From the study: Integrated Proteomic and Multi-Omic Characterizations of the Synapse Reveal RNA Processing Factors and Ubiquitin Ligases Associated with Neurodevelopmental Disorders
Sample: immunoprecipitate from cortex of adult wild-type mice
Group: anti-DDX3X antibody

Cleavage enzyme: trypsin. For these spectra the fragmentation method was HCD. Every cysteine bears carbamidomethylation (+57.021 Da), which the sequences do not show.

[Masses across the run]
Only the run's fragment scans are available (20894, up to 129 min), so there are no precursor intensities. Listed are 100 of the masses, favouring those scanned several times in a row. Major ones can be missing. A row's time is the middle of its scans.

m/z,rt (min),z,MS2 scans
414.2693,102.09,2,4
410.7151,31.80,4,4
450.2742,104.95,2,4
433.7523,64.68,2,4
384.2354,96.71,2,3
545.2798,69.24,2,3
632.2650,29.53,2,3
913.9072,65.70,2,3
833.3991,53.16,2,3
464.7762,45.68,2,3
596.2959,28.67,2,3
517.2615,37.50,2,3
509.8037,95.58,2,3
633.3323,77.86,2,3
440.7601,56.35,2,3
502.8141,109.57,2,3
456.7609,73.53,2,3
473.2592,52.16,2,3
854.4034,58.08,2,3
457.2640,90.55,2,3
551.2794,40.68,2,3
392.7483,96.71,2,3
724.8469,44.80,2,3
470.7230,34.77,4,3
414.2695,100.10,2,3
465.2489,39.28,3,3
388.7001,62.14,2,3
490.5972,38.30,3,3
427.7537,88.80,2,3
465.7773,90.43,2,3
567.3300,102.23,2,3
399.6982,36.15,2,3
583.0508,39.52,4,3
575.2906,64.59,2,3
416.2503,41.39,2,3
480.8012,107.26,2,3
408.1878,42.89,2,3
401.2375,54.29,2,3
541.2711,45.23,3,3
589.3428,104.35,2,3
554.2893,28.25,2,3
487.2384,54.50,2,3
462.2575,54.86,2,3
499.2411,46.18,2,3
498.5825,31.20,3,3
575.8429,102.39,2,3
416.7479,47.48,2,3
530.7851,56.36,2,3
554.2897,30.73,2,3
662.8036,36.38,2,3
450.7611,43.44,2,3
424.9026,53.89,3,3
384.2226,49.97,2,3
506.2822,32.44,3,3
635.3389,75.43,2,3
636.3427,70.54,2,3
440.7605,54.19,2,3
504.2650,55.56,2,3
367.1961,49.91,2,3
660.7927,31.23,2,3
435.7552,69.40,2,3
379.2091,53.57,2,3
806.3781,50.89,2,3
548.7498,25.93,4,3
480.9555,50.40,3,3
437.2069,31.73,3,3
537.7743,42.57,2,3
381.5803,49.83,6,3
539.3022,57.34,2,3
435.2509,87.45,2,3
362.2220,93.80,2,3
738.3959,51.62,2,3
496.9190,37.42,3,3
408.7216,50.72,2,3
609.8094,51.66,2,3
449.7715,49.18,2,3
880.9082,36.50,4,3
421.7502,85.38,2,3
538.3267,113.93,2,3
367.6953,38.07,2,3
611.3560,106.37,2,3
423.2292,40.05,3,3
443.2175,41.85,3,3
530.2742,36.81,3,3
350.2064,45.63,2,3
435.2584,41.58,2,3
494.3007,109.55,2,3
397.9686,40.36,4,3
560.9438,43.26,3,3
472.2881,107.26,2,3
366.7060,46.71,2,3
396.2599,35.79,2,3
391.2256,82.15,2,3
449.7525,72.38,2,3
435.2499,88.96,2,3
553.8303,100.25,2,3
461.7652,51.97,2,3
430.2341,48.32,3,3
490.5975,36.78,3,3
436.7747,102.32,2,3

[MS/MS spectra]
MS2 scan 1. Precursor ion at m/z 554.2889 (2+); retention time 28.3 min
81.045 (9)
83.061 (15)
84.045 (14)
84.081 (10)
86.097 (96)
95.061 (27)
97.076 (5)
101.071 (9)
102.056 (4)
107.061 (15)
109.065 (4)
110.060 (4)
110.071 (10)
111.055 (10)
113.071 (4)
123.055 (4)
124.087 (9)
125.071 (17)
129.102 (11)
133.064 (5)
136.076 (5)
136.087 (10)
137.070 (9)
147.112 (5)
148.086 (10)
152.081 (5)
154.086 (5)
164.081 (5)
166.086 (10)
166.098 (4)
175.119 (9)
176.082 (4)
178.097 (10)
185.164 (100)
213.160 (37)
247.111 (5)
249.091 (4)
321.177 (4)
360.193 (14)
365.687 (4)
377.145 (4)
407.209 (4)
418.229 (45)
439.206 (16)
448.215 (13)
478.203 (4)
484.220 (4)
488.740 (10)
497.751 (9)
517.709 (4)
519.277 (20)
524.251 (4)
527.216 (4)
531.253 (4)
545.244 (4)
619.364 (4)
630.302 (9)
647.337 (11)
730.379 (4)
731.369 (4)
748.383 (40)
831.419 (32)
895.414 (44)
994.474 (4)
Identified fragments: 147.112 y1+, 321.177 y3+, 418.229 y4+, 519.277 y5+, 647.337 y6+, 748.383 y7+, 895.414 y8+, 448.215 y8++, 994.474 y9+, 497.751 y9++, 213.160 b2+, 360.193 b3+, 129.102 y1-H2O+, 630.302 y6-NH3+, 730.379 y7-H2O+, 365.687 y7-H2O++, 831.419 y8-CH4SO+, 439.206 y8-H2O++, 488.740 y9-H2O++, 185.164 a2+, 247.111 int. VM[Oxidation], 249.091 int. M[Oxidation]T, 84.045 imm. Q-NH3, 84.081 imm. K-NH3, 86.097 imm. L/I, 101.071 imm. Q
Possible sequences:
* IVM[Oxidation]TQTPSSK - almost certain

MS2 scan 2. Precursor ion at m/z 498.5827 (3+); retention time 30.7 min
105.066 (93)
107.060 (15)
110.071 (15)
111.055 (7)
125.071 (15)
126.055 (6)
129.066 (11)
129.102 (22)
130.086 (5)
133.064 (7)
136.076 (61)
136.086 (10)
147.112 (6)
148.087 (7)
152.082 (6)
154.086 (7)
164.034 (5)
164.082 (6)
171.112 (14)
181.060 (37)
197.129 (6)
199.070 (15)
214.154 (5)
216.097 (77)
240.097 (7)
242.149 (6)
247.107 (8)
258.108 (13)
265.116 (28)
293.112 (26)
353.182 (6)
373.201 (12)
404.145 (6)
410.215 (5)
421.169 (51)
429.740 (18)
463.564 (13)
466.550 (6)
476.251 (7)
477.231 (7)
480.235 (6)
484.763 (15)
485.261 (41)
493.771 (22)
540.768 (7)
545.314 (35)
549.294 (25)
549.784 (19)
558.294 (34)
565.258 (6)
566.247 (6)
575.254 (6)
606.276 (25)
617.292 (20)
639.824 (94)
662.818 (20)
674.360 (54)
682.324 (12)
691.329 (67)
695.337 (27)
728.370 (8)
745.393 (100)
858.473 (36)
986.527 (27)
Identified fragments: 147.112 y1+, 545.314 y4+, 674.360 y5+, 745.393 y6+, 373.201 y6++, 858.473 y7+, 429.740 y7++, 986.527 y8+, 493.771 y8++, 558.294 y9++, 639.824 y10++, 216.097 b2+, 129.102 y1-H2O+, 130.086 y1-NH3+, 728.370 y6-NH3+, 484.763 y8-H2O++, 485.261 y8-NH3++, 549.294 y9-H2O++, 549.784 y9-NH3++, 695.337 y11-NH3++, 199.070 b2-NH3+, 214.154 int. QL-CO, 240.097 int. EQ-H2O, 242.149 int. QL, 258.108 int. EQ, 265.116 int. YE-CO, 293.112 int. YE, 421.169 int. QYE, 136.076 imm. Y
Possible sequences:
* SQYEQLAEQNRK - almost certain
From: Keratin, type I cytoskeletal 10 (KRT10, P13645, Homo sapiens) (or a close relative), a common contaminant

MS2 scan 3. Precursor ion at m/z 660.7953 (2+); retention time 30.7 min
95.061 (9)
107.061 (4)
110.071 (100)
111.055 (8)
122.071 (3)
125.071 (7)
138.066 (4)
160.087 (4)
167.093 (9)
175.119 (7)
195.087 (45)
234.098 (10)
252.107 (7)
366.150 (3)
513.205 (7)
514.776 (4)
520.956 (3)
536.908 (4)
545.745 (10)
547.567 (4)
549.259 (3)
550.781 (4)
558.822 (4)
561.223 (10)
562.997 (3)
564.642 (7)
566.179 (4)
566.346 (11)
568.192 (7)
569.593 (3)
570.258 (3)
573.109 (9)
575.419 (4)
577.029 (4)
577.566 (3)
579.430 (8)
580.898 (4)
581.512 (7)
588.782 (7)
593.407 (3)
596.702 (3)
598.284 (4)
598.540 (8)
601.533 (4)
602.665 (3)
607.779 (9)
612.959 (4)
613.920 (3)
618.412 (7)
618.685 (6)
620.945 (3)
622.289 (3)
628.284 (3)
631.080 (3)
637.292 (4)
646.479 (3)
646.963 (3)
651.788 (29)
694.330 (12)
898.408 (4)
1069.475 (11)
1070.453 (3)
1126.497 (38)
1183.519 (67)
Identified fragments: 175.119 y1+, 694.330 y8+, 898.408 y10+, 1069.475 y13+, 1126.497 y14+, 1183.519 y15+, 195.087 b2+, 252.107 b3+, 366.150 b5+, 234.098 b3-H2O+, 167.093 a2+, 651.788 precursor-H2O++, 110.071 imm. H
Possible sequences:
* HGGGGGGFGGGGFGSR - highly likely
From: Keratin, type II cytoskeletal 2 epidermal (KRT2, P35908, Homo sapiens) (or a close relative), a common contaminant

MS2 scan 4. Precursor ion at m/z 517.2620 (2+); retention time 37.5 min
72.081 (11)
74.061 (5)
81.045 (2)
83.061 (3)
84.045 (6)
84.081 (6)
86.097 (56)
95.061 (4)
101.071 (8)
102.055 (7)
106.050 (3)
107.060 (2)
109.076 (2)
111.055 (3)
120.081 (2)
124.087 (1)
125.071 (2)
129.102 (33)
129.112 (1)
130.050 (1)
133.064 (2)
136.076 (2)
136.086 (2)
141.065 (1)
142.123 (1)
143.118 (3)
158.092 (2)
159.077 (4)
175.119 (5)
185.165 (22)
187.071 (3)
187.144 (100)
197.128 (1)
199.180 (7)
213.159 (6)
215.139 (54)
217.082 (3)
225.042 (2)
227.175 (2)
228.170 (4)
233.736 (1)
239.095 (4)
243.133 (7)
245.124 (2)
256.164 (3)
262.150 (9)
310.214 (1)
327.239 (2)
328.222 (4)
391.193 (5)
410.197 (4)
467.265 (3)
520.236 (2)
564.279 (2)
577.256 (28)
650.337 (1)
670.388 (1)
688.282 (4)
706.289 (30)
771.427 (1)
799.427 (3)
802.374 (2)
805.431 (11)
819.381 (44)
Identified fragments: 175.119 y1+, 262.150 y2+, 391.193 y3+, 520.236 y4+, 577.256 y5+, 819.381 y7+, 410.197 y7++, 215.139 b2+, 328.222 b3+, 158.092 y1-NH3+, 245.124 y2-NH3+, 688.282 y6-H2O+, 197.128 b2-H2O+, 310.214 b3-H2O+, 74.061 a1+, 187.144 a2+, 159.077 int. EG-CO, 187.071 int. EG, 199.180 int. LL-CO, 217.082 int. ES, 227.175 int. LL, 243.133 int. LE, 84.045 imm. E-H2O, 86.097 imm. L/I, 102.055 imm. E, 129.112 imm. R
Possible sequences:
* TLLEGEESR - almost certain
From: Keratin, type II cytoskeletal 1 (KRT1, P04264, Homo sapiens) (or a close relative), a common contaminant

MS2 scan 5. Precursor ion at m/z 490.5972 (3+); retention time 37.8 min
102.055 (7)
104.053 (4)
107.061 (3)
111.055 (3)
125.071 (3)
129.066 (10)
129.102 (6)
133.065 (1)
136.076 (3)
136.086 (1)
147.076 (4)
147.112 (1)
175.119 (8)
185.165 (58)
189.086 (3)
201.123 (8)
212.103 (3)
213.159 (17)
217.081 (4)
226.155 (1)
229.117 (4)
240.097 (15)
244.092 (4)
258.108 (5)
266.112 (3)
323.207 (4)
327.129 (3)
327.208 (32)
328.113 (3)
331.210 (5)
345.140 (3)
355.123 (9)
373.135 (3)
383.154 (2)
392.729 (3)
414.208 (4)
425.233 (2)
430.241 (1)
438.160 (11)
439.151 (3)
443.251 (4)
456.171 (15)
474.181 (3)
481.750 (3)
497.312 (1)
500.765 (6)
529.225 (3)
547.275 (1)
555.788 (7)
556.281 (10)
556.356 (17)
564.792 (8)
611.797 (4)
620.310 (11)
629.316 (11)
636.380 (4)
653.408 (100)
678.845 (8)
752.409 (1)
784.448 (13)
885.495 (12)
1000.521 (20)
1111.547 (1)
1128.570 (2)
Identified fragments: 175.119 y1+, 331.210 y3+, 556.356 y5+, 653.408 y6+, 327.208 y6++, 784.448 y7+, 392.729 y7++, 885.495 y8+, 443.251 y8++, 1000.521 y9+, 500.765 y9++, 564.792 y10++, 629.316 y11++, 678.845 y12++, 213.159 b2+, 636.380 y6-NH3+, 1111.547 y10-NH3+, 555.788 y10-H2O++, 556.281 y10-NH3++, 620.310 y11-H2O++, 185.165 a2+, 189.086 int. DT-CO, 201.123 int. VE-CO, 217.081 int. DT, 226.155 int. PK, 229.117 int. VE, 240.097 int. EQ-H2O, 244.092 int. QD, 258.108 int. EQ, 323.207 int. PPK, 327.129 int. QDT-H2O, 345.140 int. QDT, 355.123 int. EQD-H2O, 373.135 int. EQD, 474.181 int. EQDT, 102.055 imm. E, 104.053 imm. M
Possible sequences:
* IVEQDTMPPKGVR - almost certain
From: ATP-dependent RNA helicase DDX3X (Ddx3x, Q62167, Mus musculus) (or a close relative)

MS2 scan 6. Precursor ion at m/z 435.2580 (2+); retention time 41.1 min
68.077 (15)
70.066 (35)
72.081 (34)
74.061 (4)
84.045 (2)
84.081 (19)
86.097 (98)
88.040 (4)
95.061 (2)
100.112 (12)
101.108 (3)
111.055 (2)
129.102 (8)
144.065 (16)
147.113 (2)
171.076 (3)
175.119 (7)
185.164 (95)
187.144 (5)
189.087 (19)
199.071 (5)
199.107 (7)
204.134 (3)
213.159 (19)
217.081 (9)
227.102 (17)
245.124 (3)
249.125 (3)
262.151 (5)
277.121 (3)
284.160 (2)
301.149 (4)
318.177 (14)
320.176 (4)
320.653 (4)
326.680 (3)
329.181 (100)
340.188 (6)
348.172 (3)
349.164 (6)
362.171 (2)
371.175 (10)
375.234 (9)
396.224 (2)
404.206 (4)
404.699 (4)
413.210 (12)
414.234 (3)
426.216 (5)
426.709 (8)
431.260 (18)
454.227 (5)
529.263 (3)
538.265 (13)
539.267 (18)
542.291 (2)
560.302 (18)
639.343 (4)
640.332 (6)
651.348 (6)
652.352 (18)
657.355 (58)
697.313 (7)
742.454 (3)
Identified fragments: 147.113 y1+, 204.134 y2+, 318.177 y3+, 431.260 y4+, 560.302 y5+, 657.355 y6+, 329.181 y6++, 213.159 b2+, 129.102 y1-H2O+, 301.149 y3-NH3+, 414.234 y4-NH3+, 542.291 y5-H2O+, 639.343 y6-H2O+, 640.332 y6-NH3+, 320.176 y6-H2O++, 185.164 a2+, 199.107 int. PE-CO, 227.102 int. PE, 340.188 int. IPE, 454.227 int. PELN, 70.066 imm. P, 72.081 imm. V, 84.045 imm. E-H2O, 84.081 imm. K-NH3, 86.097 imm. L/I, 101.108 imm. K
Possible sequences:
* VIPELNGK - almost certain
From: Glyceraldehyde-3-phosphate dehydrogenase (Gapdh, P16858, Mus musculus)

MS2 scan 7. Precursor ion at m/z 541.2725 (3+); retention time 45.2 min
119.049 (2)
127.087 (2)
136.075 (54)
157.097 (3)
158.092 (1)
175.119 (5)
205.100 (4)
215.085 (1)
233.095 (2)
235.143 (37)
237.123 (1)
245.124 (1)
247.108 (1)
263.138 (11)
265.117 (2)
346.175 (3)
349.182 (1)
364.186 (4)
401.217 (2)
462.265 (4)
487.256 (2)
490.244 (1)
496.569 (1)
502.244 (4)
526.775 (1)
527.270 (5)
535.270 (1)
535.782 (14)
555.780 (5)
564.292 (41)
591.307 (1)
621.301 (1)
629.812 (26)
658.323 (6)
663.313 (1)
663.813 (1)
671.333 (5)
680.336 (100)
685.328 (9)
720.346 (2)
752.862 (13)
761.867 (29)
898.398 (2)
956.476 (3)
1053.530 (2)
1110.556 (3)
Identified fragments: 175.119 y1+, 349.182 y3+, 462.265 y4+, 591.307 y5+, 720.346 y6+, 487.256 y8++, 535.782 y9++, 564.292 y10++, 629.812 y11++, 680.336 y12++, 761.867 y13++, 263.138 b2+, 364.186 b3+, 158.092 y1-NH3+, 956.476 y8-NH3+, 1053.530 y9-NH3+, 526.775 y9-H2O++, 527.270 y9-NH3++, 1110.556 y10-NH3+, 555.780 y10-NH3++, 621.301 y11-NH3++, 671.333 y12-H2O++, 752.862 y13-H2O++, 346.175 b3-H2O+, 235.143 a2+, 535.270 precursor-H2O+++, 205.100 int. TM-CO, 215.085 int. TM-H2O, 233.095 int. TM, 237.123 int. YT-CO, 247.108 int. YT-H2O, 265.117 int. YT, 136.075 imm. Y
Possible sequences:
* VYTMGPPREELSSR - almost certain

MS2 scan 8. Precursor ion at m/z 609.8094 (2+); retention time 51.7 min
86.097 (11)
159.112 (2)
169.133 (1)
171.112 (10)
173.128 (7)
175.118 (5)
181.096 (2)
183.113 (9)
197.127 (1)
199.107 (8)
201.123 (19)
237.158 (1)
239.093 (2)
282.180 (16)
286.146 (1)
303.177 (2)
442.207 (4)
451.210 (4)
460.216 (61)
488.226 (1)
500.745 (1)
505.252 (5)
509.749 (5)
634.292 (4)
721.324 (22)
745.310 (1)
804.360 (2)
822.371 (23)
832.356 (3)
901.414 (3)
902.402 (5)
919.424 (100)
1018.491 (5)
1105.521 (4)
Identified fragments: 175.118 y1+, 303.177 y2+, 505.252 y3+, 634.292 y4+, 721.324 y5+, 822.371 y6+, 919.424 y7+, 460.216 y7++, 1018.491 y8+, 509.749 y8++, 1105.521 y9+, 201.123 b2+, 488.226 y3-NH3+, 804.360 y6-H2O+, 901.414 y7-H2O+, 902.402 y7-NH3+, 451.210 y7-H2O++, 500.745 y8-H2O++, 183.113 b2-H2O+, 282.180 b3-H2O+, 173.128 a2+, 169.133 int. VP-CO, 171.112 int. PT-CO, 181.096 int. PT-H2O, 197.127 int. VP, 199.107 int. PT, 745.310 int. PTSEW[Oxidation]Q, 86.097 imm. L/I
Possible sequences:
* LSVPTSEW[Oxidation]QR - highly likely

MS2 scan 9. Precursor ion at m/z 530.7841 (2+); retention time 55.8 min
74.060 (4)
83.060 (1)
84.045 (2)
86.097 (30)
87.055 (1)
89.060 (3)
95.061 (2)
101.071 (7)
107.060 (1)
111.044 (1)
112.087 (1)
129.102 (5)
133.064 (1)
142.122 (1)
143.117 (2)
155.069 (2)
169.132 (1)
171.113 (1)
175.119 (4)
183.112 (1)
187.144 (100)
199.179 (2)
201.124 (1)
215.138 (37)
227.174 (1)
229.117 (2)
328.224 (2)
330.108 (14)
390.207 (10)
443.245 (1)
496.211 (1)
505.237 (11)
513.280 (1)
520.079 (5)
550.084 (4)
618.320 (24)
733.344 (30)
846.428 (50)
Identified fragments: 175.119 y1+, 390.207 y3+, 505.237 y4+, 618.320 y5+, 733.344 y6+, 846.428 y7+, 215.138 b2+, 328.224 b3+, 443.245 b4+, 74.060 a1+, 187.144 a2+, 199.179 int. LL-CO, 201.124 int. LD-CO, 227.174 int. LL, 229.117 int. LD, 86.097 imm. L/I, 87.055 imm. N, 112.087 imm. R-NH3
Possible sequences:
* TLLDIDNTR - almost certain
From: Keratin, type I cytoskeletal 9 (KRT9, P35527, Homo sapiens) (or a close relative), a common contaminant

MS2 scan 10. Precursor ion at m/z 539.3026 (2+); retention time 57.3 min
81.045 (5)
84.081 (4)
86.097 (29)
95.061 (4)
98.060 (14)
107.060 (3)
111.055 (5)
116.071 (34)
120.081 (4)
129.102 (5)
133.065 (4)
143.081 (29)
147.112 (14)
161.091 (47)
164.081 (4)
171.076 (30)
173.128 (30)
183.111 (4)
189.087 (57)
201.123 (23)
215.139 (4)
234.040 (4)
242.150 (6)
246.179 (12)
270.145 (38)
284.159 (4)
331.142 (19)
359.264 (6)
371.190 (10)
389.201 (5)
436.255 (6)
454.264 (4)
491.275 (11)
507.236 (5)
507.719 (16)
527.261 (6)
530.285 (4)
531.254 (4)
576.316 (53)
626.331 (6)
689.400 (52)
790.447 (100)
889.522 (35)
Identified fragments: 147.112 y1+, 246.179 y2+, 576.316 y5+, 689.400 y6+, 889.522 y8+, 189.087 b2+, 389.201 b4+, 129.102 y1-H2O+, 436.255 y8-H2O++, 171.076 b2-H2O+, 371.190 b4-H2O+, 161.091 a2+, 173.128 int. SL-CO, 183.111 int. SL-H2O, 201.123 int. SL, 331.142 int. ACV, 84.081 imm. K-NH3, 86.097 imm. L/I
Possible sequences:
* TSSLLACVVK - almost certain
From: Protein transport protein Sec31B (Sec31b, Q3TZ89, Mus musculus)

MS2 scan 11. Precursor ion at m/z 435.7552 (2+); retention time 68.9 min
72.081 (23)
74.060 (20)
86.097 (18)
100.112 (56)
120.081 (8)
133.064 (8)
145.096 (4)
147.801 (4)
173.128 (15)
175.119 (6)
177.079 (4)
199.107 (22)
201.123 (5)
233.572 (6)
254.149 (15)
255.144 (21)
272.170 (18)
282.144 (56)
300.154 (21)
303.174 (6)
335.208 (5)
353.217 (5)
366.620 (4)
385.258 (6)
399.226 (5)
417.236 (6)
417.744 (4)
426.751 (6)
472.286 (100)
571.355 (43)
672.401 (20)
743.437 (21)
Identified fragments: 175.119 y1+, 272.170 y2+, 385.258 y3+, 472.286 y4+, 571.355 y5+, 672.401 y6+, 743.437 y7+, 199.107 b2+, 300.154 b3+, 399.226 b4+, 255.144 y2-NH3+, 282.144 b3-H2O+, 426.751 precursor-H2O++, 173.128 int. TV-CO, 201.123 int. TV, 72.081 imm. V, 74.060 imm. T, 86.097 imm. L/I
Possible sequences:
* [Formyl]-VATVSLPR - highly likely
From: Trypsin (P00761, Sus scrofa), a common contaminant

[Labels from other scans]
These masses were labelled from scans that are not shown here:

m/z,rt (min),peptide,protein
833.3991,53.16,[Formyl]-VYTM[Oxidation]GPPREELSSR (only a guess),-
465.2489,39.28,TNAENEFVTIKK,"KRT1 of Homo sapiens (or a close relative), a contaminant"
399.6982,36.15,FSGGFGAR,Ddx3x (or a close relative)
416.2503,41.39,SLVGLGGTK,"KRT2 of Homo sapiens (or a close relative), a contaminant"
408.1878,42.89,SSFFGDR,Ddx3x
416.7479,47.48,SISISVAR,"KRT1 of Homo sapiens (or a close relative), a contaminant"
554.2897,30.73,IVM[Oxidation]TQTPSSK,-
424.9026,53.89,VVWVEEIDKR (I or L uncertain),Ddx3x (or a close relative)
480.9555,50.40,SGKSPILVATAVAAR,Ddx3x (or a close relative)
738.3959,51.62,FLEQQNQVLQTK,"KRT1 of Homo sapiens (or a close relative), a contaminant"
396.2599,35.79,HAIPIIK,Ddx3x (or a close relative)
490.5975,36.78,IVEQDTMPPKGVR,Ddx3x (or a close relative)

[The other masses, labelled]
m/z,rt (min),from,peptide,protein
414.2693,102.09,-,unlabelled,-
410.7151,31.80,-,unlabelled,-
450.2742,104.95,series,"likely a PEG-type polymer or detergent, one of a series with steps of C2H4O",-
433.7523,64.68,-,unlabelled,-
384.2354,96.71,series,"likely a PEG-type polymer or detergent, one of a series with steps of C2H4O",-
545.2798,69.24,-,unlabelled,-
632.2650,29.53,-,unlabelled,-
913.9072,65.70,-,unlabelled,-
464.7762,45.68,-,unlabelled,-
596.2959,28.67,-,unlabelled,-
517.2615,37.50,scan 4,TLLEGEESR,"KRT1 of Homo sapiens (or a close relative), a contaminant"
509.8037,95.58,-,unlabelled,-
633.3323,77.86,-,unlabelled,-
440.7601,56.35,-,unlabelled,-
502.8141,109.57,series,"likely a PEG-type polymer or detergent, one of a series with steps of C2H4O",-
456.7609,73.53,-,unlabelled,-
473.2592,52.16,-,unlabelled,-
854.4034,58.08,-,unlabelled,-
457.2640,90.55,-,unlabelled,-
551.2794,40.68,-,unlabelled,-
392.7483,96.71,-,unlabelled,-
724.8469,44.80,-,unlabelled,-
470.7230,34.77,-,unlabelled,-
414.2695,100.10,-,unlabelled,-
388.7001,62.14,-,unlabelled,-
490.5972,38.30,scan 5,IVEQDTMPPKGVR,Ddx3x (or a close relative)
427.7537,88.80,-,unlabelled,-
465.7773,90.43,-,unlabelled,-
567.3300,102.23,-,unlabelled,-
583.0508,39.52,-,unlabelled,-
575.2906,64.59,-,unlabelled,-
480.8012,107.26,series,"likely a PEG-type polymer or detergent, one of a series with steps of C2H4O",-
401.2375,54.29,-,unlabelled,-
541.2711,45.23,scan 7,VYTMGPPREELSSR,-
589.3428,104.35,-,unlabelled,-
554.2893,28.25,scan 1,IVM[Oxidation]TQTPSSK,-
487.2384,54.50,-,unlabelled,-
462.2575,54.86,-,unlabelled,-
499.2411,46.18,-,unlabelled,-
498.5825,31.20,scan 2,SQYEQLAEQNRK,"KRT10 of Homo sapiens (or a close relative), a contaminant"
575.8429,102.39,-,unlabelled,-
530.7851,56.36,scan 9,TLLDIDNTR,"KRT9 of Homo sapiens (or a close relative), a contaminant"
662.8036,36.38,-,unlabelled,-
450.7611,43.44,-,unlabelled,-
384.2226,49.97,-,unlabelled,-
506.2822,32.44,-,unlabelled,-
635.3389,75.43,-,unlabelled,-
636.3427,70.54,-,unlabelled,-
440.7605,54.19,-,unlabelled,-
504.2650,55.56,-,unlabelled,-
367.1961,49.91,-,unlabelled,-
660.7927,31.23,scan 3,HGGGGGGFGGGGFGSR,"KRT2 of Homo sapiens (or a close relative), a contaminant"
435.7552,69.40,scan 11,[Formyl]-VATVSLPR,"Trypsin (P00761) of Sus scrofa, a contaminant"
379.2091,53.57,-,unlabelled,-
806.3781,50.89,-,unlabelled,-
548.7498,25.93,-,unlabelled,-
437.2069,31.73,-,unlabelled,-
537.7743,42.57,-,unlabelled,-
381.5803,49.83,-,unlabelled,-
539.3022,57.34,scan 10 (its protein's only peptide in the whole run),TSSLLACVVK,Sec31b (rests on one peptide)
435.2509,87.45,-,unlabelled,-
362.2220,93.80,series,"likely a PEG-type polymer or detergent, one of a series with steps of C2H4O",-
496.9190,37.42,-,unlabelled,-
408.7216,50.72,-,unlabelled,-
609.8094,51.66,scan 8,LSVPTSEW[Oxidation]QR,-
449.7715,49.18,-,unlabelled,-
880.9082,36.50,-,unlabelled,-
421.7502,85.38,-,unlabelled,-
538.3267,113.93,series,"likely a PEG-type polymer or detergent, one of a series with steps of C2H4O",-
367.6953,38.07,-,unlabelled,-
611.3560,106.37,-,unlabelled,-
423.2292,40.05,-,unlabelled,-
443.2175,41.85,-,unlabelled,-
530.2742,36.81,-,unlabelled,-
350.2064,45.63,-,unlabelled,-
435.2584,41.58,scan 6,VIPELNGK,Gapdh
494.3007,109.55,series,"likely a PEG-type polymer or detergent, one of a series with steps of C2H4O",-
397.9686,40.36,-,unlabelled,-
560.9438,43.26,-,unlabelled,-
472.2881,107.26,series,"likely a PEG-type polymer or detergent, one of a series with steps of C2H4O",-
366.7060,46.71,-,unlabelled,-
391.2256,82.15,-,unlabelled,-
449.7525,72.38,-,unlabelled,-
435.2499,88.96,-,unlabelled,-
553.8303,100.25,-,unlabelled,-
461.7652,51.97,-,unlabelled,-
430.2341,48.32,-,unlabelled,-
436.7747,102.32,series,"likely a PEG-type polymer or detergent, one of a series with steps of C2H4O",-

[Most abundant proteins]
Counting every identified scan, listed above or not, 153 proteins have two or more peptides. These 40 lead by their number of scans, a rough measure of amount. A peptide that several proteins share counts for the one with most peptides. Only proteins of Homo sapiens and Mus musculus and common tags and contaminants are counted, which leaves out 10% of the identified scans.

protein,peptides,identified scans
"ATP-dependent RNA helicase DDX3X (Ddx3x, Q62167, Mus musculus)",48,141
"Keratin, type II cytoskeletal 1 (KRT1, P04264, Homo sapiens), a common contaminant",37,86
"Trypsin (P00761, Sus scrofa), a common contaminant",4,78
"Keratin, type I cytoskeletal 9 (KRT9, P35527, Homo sapiens), a common contaminant",23,52
"Keratin, type I cytoskeletal 10 (KRT10, P13645, Homo sapiens), a common contaminant",21,42
"Keratin, type II cytoskeletal 2 epidermal (KRT2, P35908, Homo sapiens), a common contaminant",22,39
"Immunoglobulin G-binding protein G (spg, P06654, Streptococcus sp.), a common contaminant",18,30
"Actin, cytoplasmic 1 (Actb, P60710, Mus musculus) (or a close relative)",15,26
"Sodium/potassium-transporting ATPase subunit alpha-3 (Atp1a3, Q6PIC6, Mus musculus)",21,25
"Albumin (ALB, P02769, Bos taurus), a common contaminant",18,25
"Glyceraldehyde-3-phosphate dehydrogenase (Gapdh, P16858, Mus musculus)",11,20
"Keratin, type II cytoskeletal 5 (KRT5, P13647, Homo sapiens), a common contaminant",12,18
"Desmoplakin (DSP, P15924, Homo sapiens)",14,14
"Electrogenic aspartate/glutamate antiporter SLC25A12, mitochondrial (Slc25a12, Q8BH59, Mus musculus)",11,13
"Immunoglobulin heavy constant gamma 2B (Ighg2b, P01867, Mus musculus)",8,13
"AP-2 complex subunit alpha-1 (Ap2a1, P17426, Mus musculus)",12,12
"Sarcoplasmic/endoplasmic reticulum calcium ATPase 2 (Atp2a2, O55143, Mus musculus)",12,12
"Ferritin heavy chain (Fth1, P09528, Mus musculus)",8,12
"Isoform 4 of Myelin basic protein (Mbp, P04370-4, Mus musculus) (or a close relative)",7,12
"Heat shock cognate 71 kDa protein (Hspa8, P63017, Mus musculus)",10,11
"Clathrin heavy chain 1 (Cltc, Q68FD5, Mus musculus)",9,11
"Keratin, type II cytoskeletal 6B (KRT6B, P04259, Homo sapiens), a common contaminant",9,11
"Keratin, type I cytoskeletal 14 (KRT14, P02533, Homo sapiens), a common contaminant",9,11
"Semenogelin-1 (SEMG1, P04279, Homo sapiens)",8,10
"Casein kinase II subunit alpha (Csnk2a1, Q60737, Mus musculus) (or a close relative)",5,10
"Syntaxin-binding protein 1 (Stxbp1, O08599, Mus musculus)",7,9
"Disks large homolog 2 (Dlg2, Q91XM9, Mus musculus)",8,8
"Pyruvate kinase PKM (Pkm, P52480, Mus musculus)",8,8
"2',3'-cyclic-nucleotide 3'-phosphodiesterase (Cnp, P16330, Mus musculus)",7,8
"Dihydropyrimidinase-related protein 2 (Dpysl2, O08553, Mus musculus)",7,8
"Alpha-enolase (Eno1, P17182, Mus musculus)",7,8
"Fructose-bisphosphate aldolase A (Aldoa, P05064, Mus musculus)",6,8
"Guanine nucleotide-binding protein G(o) subunit alpha (Gnao1, P18872, Mus musculus)",5,8
"AP-2 complex subunit beta (Ap2b1, Q9DBG3, Mus musculus)",7,7
"Plasma membrane calcium-transporting ATPase 2 (Atp2b2, Q9R0K7, Mus musculus)",6,7
"Myelin proteolipid protein (Plp1, P60202, Mus musculus)",5,7
"Hornerin (HRNR, Q86YZ3, Homo sapiens), a common contaminant",5,7
"ADP/ATP translocase 2 (Slc25a5, P51881, Mus musculus)",6,6
"Vesicle-fusing ATPase (Nsf, P46460, Mus musculus)",6,6
"Malate dehydrogenase, mitochondrial (Mdh2, P08249, Mus musculus)",6,6